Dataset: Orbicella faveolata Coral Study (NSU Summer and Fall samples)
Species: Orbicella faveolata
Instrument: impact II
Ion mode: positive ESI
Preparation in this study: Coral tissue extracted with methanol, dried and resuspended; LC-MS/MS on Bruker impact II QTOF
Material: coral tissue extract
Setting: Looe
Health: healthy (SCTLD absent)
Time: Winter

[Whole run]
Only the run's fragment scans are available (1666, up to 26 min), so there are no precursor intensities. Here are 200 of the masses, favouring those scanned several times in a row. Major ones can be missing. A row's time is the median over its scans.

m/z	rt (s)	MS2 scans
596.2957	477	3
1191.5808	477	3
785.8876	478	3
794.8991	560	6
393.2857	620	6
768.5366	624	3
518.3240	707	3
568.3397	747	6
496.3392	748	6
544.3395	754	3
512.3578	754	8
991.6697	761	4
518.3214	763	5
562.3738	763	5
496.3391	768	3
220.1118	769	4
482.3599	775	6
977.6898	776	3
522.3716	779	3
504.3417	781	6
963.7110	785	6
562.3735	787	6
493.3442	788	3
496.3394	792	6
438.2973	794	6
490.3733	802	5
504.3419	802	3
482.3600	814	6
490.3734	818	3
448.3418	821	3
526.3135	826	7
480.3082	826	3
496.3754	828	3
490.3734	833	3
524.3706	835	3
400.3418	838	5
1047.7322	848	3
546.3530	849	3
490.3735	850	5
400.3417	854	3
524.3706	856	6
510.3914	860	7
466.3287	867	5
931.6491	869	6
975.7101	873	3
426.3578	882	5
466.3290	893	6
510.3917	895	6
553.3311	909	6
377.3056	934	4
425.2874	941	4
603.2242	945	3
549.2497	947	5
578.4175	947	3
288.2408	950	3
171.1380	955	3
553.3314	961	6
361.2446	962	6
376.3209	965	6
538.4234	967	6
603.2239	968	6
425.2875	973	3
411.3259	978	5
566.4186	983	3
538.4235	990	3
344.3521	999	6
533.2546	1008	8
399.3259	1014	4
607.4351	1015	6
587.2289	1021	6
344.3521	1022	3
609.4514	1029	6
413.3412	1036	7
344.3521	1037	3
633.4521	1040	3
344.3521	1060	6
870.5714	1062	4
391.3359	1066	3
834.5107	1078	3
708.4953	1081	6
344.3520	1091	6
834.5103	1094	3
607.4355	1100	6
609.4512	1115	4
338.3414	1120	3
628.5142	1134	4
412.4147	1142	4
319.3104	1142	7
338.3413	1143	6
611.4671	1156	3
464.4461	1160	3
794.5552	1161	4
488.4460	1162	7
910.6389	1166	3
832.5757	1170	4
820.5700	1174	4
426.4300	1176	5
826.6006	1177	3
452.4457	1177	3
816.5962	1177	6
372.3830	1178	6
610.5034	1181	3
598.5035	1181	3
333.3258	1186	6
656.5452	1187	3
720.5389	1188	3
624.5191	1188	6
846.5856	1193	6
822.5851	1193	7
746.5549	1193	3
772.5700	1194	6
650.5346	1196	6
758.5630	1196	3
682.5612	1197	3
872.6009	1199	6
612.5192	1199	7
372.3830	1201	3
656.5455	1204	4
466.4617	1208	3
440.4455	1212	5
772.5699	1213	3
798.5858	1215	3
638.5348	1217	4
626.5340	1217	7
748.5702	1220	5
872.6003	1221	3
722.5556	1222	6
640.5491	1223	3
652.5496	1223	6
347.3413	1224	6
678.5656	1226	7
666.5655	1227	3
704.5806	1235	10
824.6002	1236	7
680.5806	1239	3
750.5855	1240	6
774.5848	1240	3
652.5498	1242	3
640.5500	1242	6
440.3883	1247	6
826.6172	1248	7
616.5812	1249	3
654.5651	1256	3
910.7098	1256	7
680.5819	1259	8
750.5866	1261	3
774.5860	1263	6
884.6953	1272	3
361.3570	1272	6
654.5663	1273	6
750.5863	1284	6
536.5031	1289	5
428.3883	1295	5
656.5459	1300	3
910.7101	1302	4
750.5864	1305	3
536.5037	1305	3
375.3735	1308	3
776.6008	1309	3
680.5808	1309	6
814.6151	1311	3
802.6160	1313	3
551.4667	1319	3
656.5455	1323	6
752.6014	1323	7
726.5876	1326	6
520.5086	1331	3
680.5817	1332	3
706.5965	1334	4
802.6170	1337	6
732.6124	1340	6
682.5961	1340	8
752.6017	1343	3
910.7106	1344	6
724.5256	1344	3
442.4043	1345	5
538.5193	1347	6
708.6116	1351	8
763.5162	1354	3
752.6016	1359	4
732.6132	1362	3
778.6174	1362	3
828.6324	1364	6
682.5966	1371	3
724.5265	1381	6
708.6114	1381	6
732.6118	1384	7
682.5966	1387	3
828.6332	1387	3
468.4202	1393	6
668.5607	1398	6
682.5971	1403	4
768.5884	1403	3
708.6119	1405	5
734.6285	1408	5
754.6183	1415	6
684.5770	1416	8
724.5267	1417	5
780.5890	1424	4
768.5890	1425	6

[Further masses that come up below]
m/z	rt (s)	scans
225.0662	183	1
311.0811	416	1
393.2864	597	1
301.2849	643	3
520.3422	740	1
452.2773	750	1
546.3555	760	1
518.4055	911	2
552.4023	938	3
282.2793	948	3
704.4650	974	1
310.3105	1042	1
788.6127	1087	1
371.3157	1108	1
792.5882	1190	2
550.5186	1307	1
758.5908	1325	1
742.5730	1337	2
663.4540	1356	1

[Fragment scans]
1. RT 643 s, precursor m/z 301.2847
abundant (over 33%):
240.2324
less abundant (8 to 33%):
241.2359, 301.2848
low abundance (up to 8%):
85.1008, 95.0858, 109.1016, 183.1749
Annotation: [M+H]+ of C17H36N2O2; probably lauramidopropyl dimethylamine oxide, CCCCCCCCCCCC(=O)NCCC[N+](C)(C)[O-] or a near isomer. (p = 0.76).
Assigned peaks:
- 85.1008 = C6H13+
- 95.0858 = C7H11+
- 109.1016 = C8H13+
- 183.1749 = C12H23O+
- 240.2324 = C15H30NO+ (C2H7NO lost)
- 301.2848 = C17H37N2O2+ (precursor)

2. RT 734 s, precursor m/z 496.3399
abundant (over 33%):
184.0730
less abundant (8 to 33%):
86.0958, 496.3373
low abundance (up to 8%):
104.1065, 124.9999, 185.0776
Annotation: LPC 16:0, C24H50NO7P, [M+H]+; lysophosphatidylcholine by its class-specific fragments.
Assigned peaks:
- 86.0958 = C5H12N+
- 104.1065 = C5H14NO+
- 124.9999 = C2H6O4P+
- 496.3373 = C24H51NO7P+ (precursor)

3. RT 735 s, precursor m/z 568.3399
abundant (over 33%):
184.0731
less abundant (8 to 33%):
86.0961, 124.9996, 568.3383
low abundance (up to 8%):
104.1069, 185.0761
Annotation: Lipid: LPC 22:6 (C30H50NO7P, [M+H]+).
Assigned peaks:
- 86.0961 = C5H12N+
- 104.1069 = C5H14NO+
- 124.9996 = C2H6O4P+
- 568.3383 = C30H51NO7P+ (precursor)

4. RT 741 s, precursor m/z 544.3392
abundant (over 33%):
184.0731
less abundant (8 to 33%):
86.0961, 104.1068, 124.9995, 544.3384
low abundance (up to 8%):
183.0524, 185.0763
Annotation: [M+H]+ of LPC 20:4, C28H50NO7P (rule-based lipid annotation).
Assigned peaks:
- 86.0961 = C5H12N+
- 104.1068 = C5H14NO+
- 124.9995 = C2H6O4P+
- 544.3384 = C28H51NO7P+ (precursor)

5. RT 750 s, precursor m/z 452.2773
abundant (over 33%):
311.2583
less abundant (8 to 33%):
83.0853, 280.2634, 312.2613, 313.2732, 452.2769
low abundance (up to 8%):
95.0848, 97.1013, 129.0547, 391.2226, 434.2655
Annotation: lysophosphatidylethanolamine; LPE 16:1; C21H42NO7P; [M+H]+.
Assigned peaks:
- 83.0853 = C6H11+
- 95.0848 = C7H11+
- 97.1013 = C7H13+
- 129.0547 = C6H9O3+
- 280.2634 = C18H34NO+
- 311.2583 = C19H35O3+
- 313.2732 = C19H37O3+
- 391.2226 = C19H36O6P+ (C2H7NO lost)
- 434.2655 = C21H41NO6P+ (H2O lost)
- 452.2769 = C21H43NO7P+ (precursor)

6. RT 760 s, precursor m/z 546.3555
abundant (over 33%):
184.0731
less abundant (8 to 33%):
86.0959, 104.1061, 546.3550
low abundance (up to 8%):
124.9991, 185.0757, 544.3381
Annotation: lysophosphatidylcholine; LPC 20:3; C28H52NO7P; [M+H]+.
Assigned peaks:
- 86.0959 = C5H12N+
- 104.1061 = C5H14NO+
- 124.9991 = C2H6O4P+
- 546.3550 = C28H53NO7P+ (precursor)

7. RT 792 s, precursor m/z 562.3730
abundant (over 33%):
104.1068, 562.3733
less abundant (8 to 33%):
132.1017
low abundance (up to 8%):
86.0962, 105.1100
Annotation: Tentatively LDGCC 22:6, CCC=CCC=CCC=CCC=CCC=CCC=CCCC(=O)OCC(O)COC(OCC[N+](C)(C)C)C(=O)[O-] or a related isomer (C32H51NO7, [M+H]+). (p = 0.66).
Assigned peaks:
- 86.0962 = C5H12N+
- 104.1068 = C5H14NO+
- 132.1017 = C6H14NO2+
- 562.3733 = C32H52NO7+ (precursor)

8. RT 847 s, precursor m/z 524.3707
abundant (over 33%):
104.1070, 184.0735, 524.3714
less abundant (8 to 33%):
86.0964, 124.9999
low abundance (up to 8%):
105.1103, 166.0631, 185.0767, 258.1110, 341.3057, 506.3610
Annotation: Fragments are those of a lysophosphatidylcholine. Mass fits LPC 18:0, C26H54NO7P, as [M+H]+.
Assigned peaks:
- 86.0964 = C5H12N+
- 104.1070 = C5H14NO+
- 124.9999 = C2H6O4P+
- 166.0631 = C5H13NO3P+
- 341.3057 = C21H41O3+
- 524.3714 = C26H55NO7P+ (precursor)

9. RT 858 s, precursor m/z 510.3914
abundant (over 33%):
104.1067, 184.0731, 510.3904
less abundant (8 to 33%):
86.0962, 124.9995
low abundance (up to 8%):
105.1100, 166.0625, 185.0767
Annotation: [M+H]+ of LPC O-18:0, C26H56NO6P; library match, given at the level the spectrum supports.
Assigned peaks:
- 86.0962 = C5H12N+
- 104.1067 = C5H14NO+
- 124.9995 = C2H6O4P+
- 166.0625 = C5H13NO3P+
- 510.3904 = C26H57NO6P+ (precursor)

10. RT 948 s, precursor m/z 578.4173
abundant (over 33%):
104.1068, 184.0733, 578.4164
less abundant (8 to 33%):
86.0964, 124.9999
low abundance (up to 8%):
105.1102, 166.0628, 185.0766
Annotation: Lipid: LPC 22:1 (C30H60NO7P, [M+H]+).
Assigned peaks:
- 86.0964 = C5H12N+
- 104.1068 = C5H14NO+
- 124.9999 = C2H6O4P+
- 578.4164 = C30H61NO7P+ (precursor)

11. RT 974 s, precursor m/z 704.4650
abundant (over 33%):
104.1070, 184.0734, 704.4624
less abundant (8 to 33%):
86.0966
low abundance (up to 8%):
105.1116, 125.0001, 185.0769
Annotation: Level 3: PC O-32:8 | C40H66NO7P | [M+H]+.
Assigned peaks:
- 86.0966 = C5H12N+
- 104.1070 = C5H14NO+
- 125.0001 = C2H6O4P+
- 704.4624 = C40H67NO7P+ (precursor)

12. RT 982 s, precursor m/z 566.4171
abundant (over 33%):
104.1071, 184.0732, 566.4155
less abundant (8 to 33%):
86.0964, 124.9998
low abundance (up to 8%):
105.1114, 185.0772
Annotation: lysophosphatidylcholine; LPC 21:0; C29H60NO7P; [M+H]+. Branching and the place of the chain on the backbone are not determined.
Assigned peaks:
- 86.0964 = C5H12N+
- 104.1071 = C5H14NO+
- 124.9998 = C2H6O4P+
- 566.4155 = C29H61NO7P+ (precursor)

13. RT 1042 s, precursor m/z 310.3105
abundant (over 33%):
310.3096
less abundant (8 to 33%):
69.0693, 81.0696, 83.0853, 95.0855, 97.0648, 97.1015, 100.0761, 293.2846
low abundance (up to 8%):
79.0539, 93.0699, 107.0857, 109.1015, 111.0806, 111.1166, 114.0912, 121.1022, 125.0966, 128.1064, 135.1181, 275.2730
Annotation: Likely the lipid FA 20:1 amide (C20H39NO, [M+H]+). (p = 0.89).
Assigned peaks:
- 69.0693 = C5H9+
- 79.0539 = C6H7+
- 81.0696 = C6H9+
- 83.0853 = C6H11+
- 93.0699 = C7H9+
- 95.0855 = C7H11+
- 97.0648 = C6H9O+
- 97.1015 = C7H13+
- 100.0761 = C5H10NO+
- 107.0857 = C8H11+
- 109.1015 = C8H13+
- 111.0806 = C7H11O+
- 111.1166 = C8H15+
- 114.0912 = C6H12NO+
- 125.0966 = C8H13O+
- 128.1064 = C7H14NO+
- 275.2730 = C20H35+ (H2O + NH3 lost)
- 293.2846 = C20H37O+ (NH3 lost)
- 310.3096 = C20H40NO+ (precursor)

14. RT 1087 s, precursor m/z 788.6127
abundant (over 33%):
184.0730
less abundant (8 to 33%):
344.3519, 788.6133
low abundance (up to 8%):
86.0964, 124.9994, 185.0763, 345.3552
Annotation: Lipid: PC 36:1 (C44H86NO8P, [M+H]+).
Assigned peaks:
- 86.0964 = C5H12N+
- 344.3519 = C21H46NO2+
- 788.6133 = C44H87NO8P+ (precursor)

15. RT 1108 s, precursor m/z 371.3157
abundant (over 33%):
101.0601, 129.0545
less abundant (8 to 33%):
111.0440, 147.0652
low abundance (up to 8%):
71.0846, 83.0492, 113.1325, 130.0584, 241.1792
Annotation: [M+H]+ of Di(2-ethylhexyl) adipate (C22H42O4); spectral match. CCCCC(CC)COC(=O)CCCCC(=O)OCC(CC)CCCC.
Assigned peaks:
- 71.0846 = C5H11+
- 83.0492 = C5H7O+
- 101.0601 = C5H9O2+
- 111.0440 = C6H7O2+
- 129.0545 = C6H9O3+
- 147.0652 = C6H11O4+
- 241.1792 = C14H25O3+ (piece *C(=O)CCCCC(=O)OCC(CC)CCCC)

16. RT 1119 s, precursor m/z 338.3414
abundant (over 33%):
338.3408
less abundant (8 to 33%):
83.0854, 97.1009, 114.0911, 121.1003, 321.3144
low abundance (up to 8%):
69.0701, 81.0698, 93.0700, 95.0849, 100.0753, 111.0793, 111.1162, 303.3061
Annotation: C22H43NO, [M+H]+: FA 22:1 amide or an isomer (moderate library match).
Assigned peaks:
- 69.0701 = C5H9+
- 81.0698 = C6H9+
- 83.0854 = C6H11+
- 93.0700 = C7H9+
- 95.0849 = C7H11+
- 97.1009 = C7H13+
- 100.0753 = C5H10NO+
- 111.1162 = C8H15+
- 114.0911 = C6H12NO+
- 121.1003 = C9H13+
- 303.3061 = C22H39+ (H2O + NH3 lost)
- 321.3144 = C22H41O+ (NH3 lost)
- 338.3408 = C22H44NO+ (precursor)

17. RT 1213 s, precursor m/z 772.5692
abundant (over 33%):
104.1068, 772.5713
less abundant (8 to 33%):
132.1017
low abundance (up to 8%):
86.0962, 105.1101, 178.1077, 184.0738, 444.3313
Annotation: C46H77NO8, seen as [M+H]+: DGCC 36:6.
Assigned peaks:
- 104.1068 = C5H14NO+
- 132.1017 = C6H14NO2+
- 178.1077 = C7H16NO4+
- 772.5713 = C46H78NO8+ (precursor)

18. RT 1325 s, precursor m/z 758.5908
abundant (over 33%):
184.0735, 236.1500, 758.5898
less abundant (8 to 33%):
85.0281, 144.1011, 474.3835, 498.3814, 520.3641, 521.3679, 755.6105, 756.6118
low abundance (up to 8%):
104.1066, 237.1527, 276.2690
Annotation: DGTS or DGTA betaine lipid; DGTS 36:5; C46H79NO7; [M+H]+.
Assigned peaks:
- 85.0281 = C4H5O2+
- 144.1011 = C7H14NO2+
- 236.1500 = C10H22NO5+
- 276.2690 = C19H34N+
- 498.3814 = C28H52NO6+
- 520.3641 = C30H50NO6+
- 758.5898 = C46H80NO7+ (precursor)

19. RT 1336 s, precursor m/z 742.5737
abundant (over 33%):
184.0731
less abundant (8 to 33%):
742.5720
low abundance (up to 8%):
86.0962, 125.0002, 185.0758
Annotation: ether phosphatidylcholine; PC O-34:3; C42H80NO7P; [M+H]+. Only the total of carbons and double bonds is known.
Assigned peaks:
- 86.0962 = C5H12N+
- 742.5720 = C42H81NO7P+ (precursor)

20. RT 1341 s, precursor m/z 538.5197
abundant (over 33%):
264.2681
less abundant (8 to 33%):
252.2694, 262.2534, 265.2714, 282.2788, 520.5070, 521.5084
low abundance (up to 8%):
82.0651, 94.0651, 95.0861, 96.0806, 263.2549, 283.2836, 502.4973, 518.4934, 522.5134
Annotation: Cer 18:1;O2/16:0, C34H67NO3, [M+H]+; ceramide by its class-specific fragments.
Assigned peaks:
- 252.2694 = C17H34N+
- 262.2534 = C18H32N+
- 264.2681 = C18H34N+
- 282.2788 = C18H36NO+
- 520.5070 = C34H66NO2+ (H2O lost)

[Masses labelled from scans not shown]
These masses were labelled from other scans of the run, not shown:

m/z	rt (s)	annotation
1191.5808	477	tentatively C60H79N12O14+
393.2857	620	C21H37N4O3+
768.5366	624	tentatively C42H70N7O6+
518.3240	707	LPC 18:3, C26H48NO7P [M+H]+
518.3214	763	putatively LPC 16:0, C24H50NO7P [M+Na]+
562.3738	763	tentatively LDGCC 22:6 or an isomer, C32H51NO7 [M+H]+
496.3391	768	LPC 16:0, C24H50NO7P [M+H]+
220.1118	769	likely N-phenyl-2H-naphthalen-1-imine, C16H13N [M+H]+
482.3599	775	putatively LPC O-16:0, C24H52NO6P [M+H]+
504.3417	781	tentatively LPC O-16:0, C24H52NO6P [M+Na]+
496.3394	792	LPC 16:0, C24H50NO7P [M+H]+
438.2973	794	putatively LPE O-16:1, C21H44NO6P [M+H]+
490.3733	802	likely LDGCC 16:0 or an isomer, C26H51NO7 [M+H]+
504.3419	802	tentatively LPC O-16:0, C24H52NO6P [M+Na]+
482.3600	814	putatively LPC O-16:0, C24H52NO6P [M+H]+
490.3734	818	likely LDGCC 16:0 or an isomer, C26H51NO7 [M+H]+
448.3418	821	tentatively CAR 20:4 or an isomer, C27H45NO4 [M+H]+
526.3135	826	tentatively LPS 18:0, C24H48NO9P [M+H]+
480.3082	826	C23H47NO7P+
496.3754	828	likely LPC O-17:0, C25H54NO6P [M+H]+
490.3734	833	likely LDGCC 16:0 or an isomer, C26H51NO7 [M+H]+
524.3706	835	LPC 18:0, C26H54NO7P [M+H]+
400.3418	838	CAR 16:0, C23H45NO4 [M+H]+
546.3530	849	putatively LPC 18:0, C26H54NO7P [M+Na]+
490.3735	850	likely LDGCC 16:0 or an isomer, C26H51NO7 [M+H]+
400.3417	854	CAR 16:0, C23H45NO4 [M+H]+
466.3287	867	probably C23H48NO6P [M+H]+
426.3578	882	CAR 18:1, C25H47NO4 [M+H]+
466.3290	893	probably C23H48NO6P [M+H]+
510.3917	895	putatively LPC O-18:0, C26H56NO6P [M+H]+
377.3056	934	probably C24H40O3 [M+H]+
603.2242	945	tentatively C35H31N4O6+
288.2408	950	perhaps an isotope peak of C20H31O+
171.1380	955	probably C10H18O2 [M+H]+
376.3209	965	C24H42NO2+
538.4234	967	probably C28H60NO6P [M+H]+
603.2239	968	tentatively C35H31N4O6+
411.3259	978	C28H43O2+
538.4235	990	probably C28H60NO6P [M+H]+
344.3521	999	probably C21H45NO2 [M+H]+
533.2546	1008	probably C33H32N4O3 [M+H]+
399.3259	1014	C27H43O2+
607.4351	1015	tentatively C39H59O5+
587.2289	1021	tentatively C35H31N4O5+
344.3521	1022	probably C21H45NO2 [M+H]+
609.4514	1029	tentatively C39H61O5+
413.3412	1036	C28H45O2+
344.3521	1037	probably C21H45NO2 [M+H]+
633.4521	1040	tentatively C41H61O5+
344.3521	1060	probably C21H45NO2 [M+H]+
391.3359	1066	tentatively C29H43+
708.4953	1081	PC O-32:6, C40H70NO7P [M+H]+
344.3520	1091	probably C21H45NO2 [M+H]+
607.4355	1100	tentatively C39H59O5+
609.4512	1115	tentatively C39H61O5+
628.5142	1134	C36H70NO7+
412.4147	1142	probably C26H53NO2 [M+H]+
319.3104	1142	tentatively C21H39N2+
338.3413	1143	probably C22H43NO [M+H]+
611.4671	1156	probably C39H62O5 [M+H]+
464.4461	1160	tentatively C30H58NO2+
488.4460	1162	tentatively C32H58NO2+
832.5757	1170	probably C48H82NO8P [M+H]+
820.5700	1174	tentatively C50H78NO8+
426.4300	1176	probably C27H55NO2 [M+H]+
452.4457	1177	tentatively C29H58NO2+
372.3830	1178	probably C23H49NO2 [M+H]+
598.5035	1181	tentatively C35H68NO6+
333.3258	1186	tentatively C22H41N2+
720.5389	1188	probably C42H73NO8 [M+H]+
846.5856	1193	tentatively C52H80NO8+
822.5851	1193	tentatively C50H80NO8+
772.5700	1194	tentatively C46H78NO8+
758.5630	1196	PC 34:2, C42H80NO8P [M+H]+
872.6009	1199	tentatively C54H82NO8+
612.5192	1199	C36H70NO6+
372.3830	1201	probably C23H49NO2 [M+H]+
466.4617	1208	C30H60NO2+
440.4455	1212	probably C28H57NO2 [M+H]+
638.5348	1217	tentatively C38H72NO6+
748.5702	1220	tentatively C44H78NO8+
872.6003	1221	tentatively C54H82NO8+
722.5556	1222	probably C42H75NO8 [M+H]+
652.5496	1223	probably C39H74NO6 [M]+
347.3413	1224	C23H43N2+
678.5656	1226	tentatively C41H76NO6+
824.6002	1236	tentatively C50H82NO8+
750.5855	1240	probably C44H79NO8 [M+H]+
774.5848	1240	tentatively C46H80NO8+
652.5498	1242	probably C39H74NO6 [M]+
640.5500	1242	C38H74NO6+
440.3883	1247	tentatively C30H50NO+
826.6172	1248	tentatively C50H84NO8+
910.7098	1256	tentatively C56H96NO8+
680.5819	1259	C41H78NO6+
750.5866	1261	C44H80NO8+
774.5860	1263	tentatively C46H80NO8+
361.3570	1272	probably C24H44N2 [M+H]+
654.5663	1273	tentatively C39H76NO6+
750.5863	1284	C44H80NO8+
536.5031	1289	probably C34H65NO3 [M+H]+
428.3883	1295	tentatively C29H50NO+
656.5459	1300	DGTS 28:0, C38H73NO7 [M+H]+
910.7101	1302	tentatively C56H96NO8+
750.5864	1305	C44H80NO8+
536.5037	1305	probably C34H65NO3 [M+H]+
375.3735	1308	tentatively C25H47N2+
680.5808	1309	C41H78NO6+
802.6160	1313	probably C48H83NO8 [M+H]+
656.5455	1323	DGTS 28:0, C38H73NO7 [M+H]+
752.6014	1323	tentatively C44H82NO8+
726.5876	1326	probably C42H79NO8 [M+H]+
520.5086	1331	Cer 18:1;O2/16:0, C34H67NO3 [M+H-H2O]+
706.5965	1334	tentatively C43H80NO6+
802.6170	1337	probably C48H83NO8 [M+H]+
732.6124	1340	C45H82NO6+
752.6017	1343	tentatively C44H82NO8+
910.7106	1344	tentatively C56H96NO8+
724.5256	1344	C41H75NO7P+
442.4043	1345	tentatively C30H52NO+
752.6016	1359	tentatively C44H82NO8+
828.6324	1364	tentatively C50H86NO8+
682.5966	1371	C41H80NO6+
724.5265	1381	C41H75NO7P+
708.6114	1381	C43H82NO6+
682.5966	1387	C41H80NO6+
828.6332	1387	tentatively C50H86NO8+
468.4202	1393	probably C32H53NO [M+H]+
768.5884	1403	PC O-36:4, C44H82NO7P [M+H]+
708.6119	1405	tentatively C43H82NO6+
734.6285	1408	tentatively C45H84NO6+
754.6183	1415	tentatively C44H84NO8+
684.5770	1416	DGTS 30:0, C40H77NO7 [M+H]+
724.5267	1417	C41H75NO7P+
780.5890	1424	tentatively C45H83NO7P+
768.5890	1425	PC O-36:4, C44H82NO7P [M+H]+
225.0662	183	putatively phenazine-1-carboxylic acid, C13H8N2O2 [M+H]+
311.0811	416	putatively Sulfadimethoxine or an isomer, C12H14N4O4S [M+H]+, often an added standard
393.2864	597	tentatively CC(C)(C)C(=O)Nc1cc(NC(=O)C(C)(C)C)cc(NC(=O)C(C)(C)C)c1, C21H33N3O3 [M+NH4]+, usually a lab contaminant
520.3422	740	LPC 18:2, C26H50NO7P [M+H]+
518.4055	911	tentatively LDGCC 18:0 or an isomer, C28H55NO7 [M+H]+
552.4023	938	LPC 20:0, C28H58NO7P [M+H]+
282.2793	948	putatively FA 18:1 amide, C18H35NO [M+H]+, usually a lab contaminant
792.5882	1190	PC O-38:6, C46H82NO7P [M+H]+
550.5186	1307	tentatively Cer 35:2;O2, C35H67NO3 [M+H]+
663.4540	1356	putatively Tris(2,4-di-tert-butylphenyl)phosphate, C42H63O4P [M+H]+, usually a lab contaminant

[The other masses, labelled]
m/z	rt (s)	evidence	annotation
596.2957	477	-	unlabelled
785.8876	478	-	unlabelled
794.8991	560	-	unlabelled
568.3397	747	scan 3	LPC 22:6, C30H50NO7P [M+H]+
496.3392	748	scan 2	LPC 16:0, C24H50NO7P [M+H]+
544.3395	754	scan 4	LPC 20:4, C28H50NO7P [M+H]+
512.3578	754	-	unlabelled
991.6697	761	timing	probably [2M+H]+ of the molecule that gives 518.3214 (putatively LPC 16:0)
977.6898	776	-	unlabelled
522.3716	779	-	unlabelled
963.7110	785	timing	probably [2M+H]+ of the molecule that gives 504.3417 (tentatively LPC O-16:0)
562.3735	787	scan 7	tentatively LDGCC 22:6 or an isomer, C32H51NO7 [M+H]+
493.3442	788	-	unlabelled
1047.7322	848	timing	probably [2M+H]+ of the molecule that gives 546.3530 (putatively LPC 18:0)
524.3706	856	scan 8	LPC 18:0, C26H54NO7P [M+H]+
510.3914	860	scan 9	putatively LPC O-18:0, C26H56NO6P [M+H]+
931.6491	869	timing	probably [2M+H]+ of the molecule that gives 466.3287 (C23H48NO6P)
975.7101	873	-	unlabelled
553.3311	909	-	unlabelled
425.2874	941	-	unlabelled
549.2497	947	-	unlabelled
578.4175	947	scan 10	LPC 22:1, C30H60NO7P [M+H]+
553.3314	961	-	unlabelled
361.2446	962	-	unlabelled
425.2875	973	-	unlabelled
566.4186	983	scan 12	LPC 21:0, C29H60NO7P [M+H]+
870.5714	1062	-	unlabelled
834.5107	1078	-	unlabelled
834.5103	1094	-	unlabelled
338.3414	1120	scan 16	tentatively FA 22:1 amide or an isomer, C22H43NO [M+H]+, usually a lab contaminant
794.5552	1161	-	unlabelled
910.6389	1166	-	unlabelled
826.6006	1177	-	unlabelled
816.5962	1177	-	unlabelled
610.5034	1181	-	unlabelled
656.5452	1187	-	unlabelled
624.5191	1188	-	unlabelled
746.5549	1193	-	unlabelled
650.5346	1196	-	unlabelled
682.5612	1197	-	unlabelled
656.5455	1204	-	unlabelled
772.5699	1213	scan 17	putatively DGCC 36:6, C46H77NO8 [M+H]+
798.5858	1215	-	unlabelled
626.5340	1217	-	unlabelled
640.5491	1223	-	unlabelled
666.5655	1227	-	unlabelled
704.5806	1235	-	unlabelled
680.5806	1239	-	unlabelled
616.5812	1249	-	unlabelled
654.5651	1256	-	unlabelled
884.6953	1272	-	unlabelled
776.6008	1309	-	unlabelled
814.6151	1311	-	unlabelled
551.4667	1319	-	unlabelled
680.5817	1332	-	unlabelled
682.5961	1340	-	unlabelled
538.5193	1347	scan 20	Cer 18:1;O2/16:0, C34H67NO3 [M+H]+
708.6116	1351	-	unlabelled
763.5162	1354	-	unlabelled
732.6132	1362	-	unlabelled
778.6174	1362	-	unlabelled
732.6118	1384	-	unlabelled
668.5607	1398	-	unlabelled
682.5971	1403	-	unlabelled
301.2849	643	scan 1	likely lauramidopropyl dimethylamine oxide or an isomer, C17H36N2O2 [M+H]+, usually a lab contaminant
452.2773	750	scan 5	LPE 16:1, C21H42NO7P [M+H]+
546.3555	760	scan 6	LPC 20:3, C28H52NO7P [M+H]+
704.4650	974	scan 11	PC O-32:8, C40H66NO7P [M+H]+
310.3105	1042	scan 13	likely FA 20:1 amide, C20H39NO [M+H]+, usually a lab contaminant
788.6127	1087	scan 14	PC 36:1, C44H86NO8P [M+H]+
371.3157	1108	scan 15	putatively Di(2-ethylhexyl) adipate, C22H42O4 [M+H]+, usually a lab contaminant
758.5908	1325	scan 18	DGTS 36:5, C46H79NO7 [M+H]+
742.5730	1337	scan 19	PC O-34:3, C42H80NO7P [M+H]+

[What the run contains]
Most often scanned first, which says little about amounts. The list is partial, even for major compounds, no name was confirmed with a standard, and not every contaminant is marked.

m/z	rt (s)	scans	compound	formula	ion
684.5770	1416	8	DGTS 30:0	C40H77NO7	[M+H]+
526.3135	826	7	tentatively LPS 18:0	C24H48NO9P	[M+H]+
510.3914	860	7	putatively LPC O-18:0	C26H56NO6P	[M+H]+
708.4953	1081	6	PC O-32:6	C40H70NO7P	[M+H]+
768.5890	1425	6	PC O-36:4	C44H82NO7P	[M+H]+
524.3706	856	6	LPC 18:0	C26H54NO7P	[M+H]+
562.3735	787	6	tentatively LDGCC 22:6 or an isomer	C32H51NO7	[M+H]+
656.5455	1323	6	DGTS 28:0	C38H73NO7	[M+H]+
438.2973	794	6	putatively LPE O-16:1	C21H44NO6P	[M+H]+
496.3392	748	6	LPC 16:0	C24H50NO7P	[M+H]+
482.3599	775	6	putatively LPC O-16:0	C24H52NO6P	[M+H]+
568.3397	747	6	LPC 22:6	C30H50NO7P	[M+H]+
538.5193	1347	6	Cer 18:1;O2/16:0	C34H67NO3	[M+H]+
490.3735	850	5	likely LDGCC 16:0 or an isomer	C26H51NO7	[M+H]+
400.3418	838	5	CAR 16:0	C23H45NO4	[M+H]+
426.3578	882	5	CAR 18:1	C25H47NO4	[M+H]+
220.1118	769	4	likely N-phenyl-2H-naphthalen-1-imine	C16H13N	[M+H]+
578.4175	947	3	LPC 22:1	C30H60NO7P	[M+H]+
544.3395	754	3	LPC 20:4	C28H50NO7P	[M+H]+
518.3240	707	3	LPC 18:3	C26H48NO7P	[M+H]+
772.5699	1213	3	putatively DGCC 36:6	C46H77NO8	[M+H]+
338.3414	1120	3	tentatively FA 22:1 amide or an isomer, usually a lab contaminant	C22H43NO	[M+H]+
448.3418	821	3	tentatively CAR 20:4 or an isomer	C27H45NO4	[M+H]+
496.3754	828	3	likely LPC O-17:0	C25H54NO6P	[M+H]+
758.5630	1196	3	PC 34:2	C42H80NO8P	[M+H]+
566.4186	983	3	LPC 21:0	C29H60NO7P	[M+H]+
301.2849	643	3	likely lauramidopropyl dimethylamine oxide or an isomer, usually a lab contaminant	C17H36N2O2	[M+H]+
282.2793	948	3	putatively FA 18:1 amide, usually a lab contaminant	C18H35NO	[M+H]+
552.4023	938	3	LPC 20:0	C28H58NO7P	[M+H]+
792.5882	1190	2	PC O-38:6	C46H82NO7P	[M+H]+
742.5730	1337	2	PC O-34:3	C42H80NO7P	[M+H]+
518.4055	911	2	tentatively LDGCC 18:0 or an isomer	C28H55NO7	[M+H]+
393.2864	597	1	tentatively CC(C)(C)C(=O)Nc1cc(NC(=O)C(C)(C)C)cc(NC(=O)C(C)(C)C)c1, usually a lab contaminant	C21H33N3O3	[M+NH4]+
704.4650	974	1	PC O-32:8	C40H66NO7P	[M+H]+
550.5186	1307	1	tentatively Cer 35:2;O2	C35H67NO3	[M+H]+
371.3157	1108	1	putatively Di(2-ethylhexyl) adipate, usually a lab contaminant	C22H42O4	[M+H]+
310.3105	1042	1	likely FA 20:1 amide, usually a lab contaminant	C20H39NO	[M+H]+
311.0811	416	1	putatively Sulfadimethoxine or an isomer, often an added standard	C12H14N4O4S	[M+H]+
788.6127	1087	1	PC 36:1	C44H86NO8P	[M+H]+
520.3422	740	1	LPC 18:2	C26H50NO7P	[M+H]+
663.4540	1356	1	putatively Tris(2,4-di-tert-butylphenyl)phosphate, usually a lab contaminant	C42H63O4P	[M+H]+
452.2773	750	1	LPE 16:1	C21H42NO7P	[M+H]+
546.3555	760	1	LPC 20:3	C28H52NO7P	[M+H]+
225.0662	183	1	putatively phenazine-1-carboxylic acid	C13H8N2O2	[M+H]+
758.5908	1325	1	DGTS 36:5	C46H79NO7	[M+H]+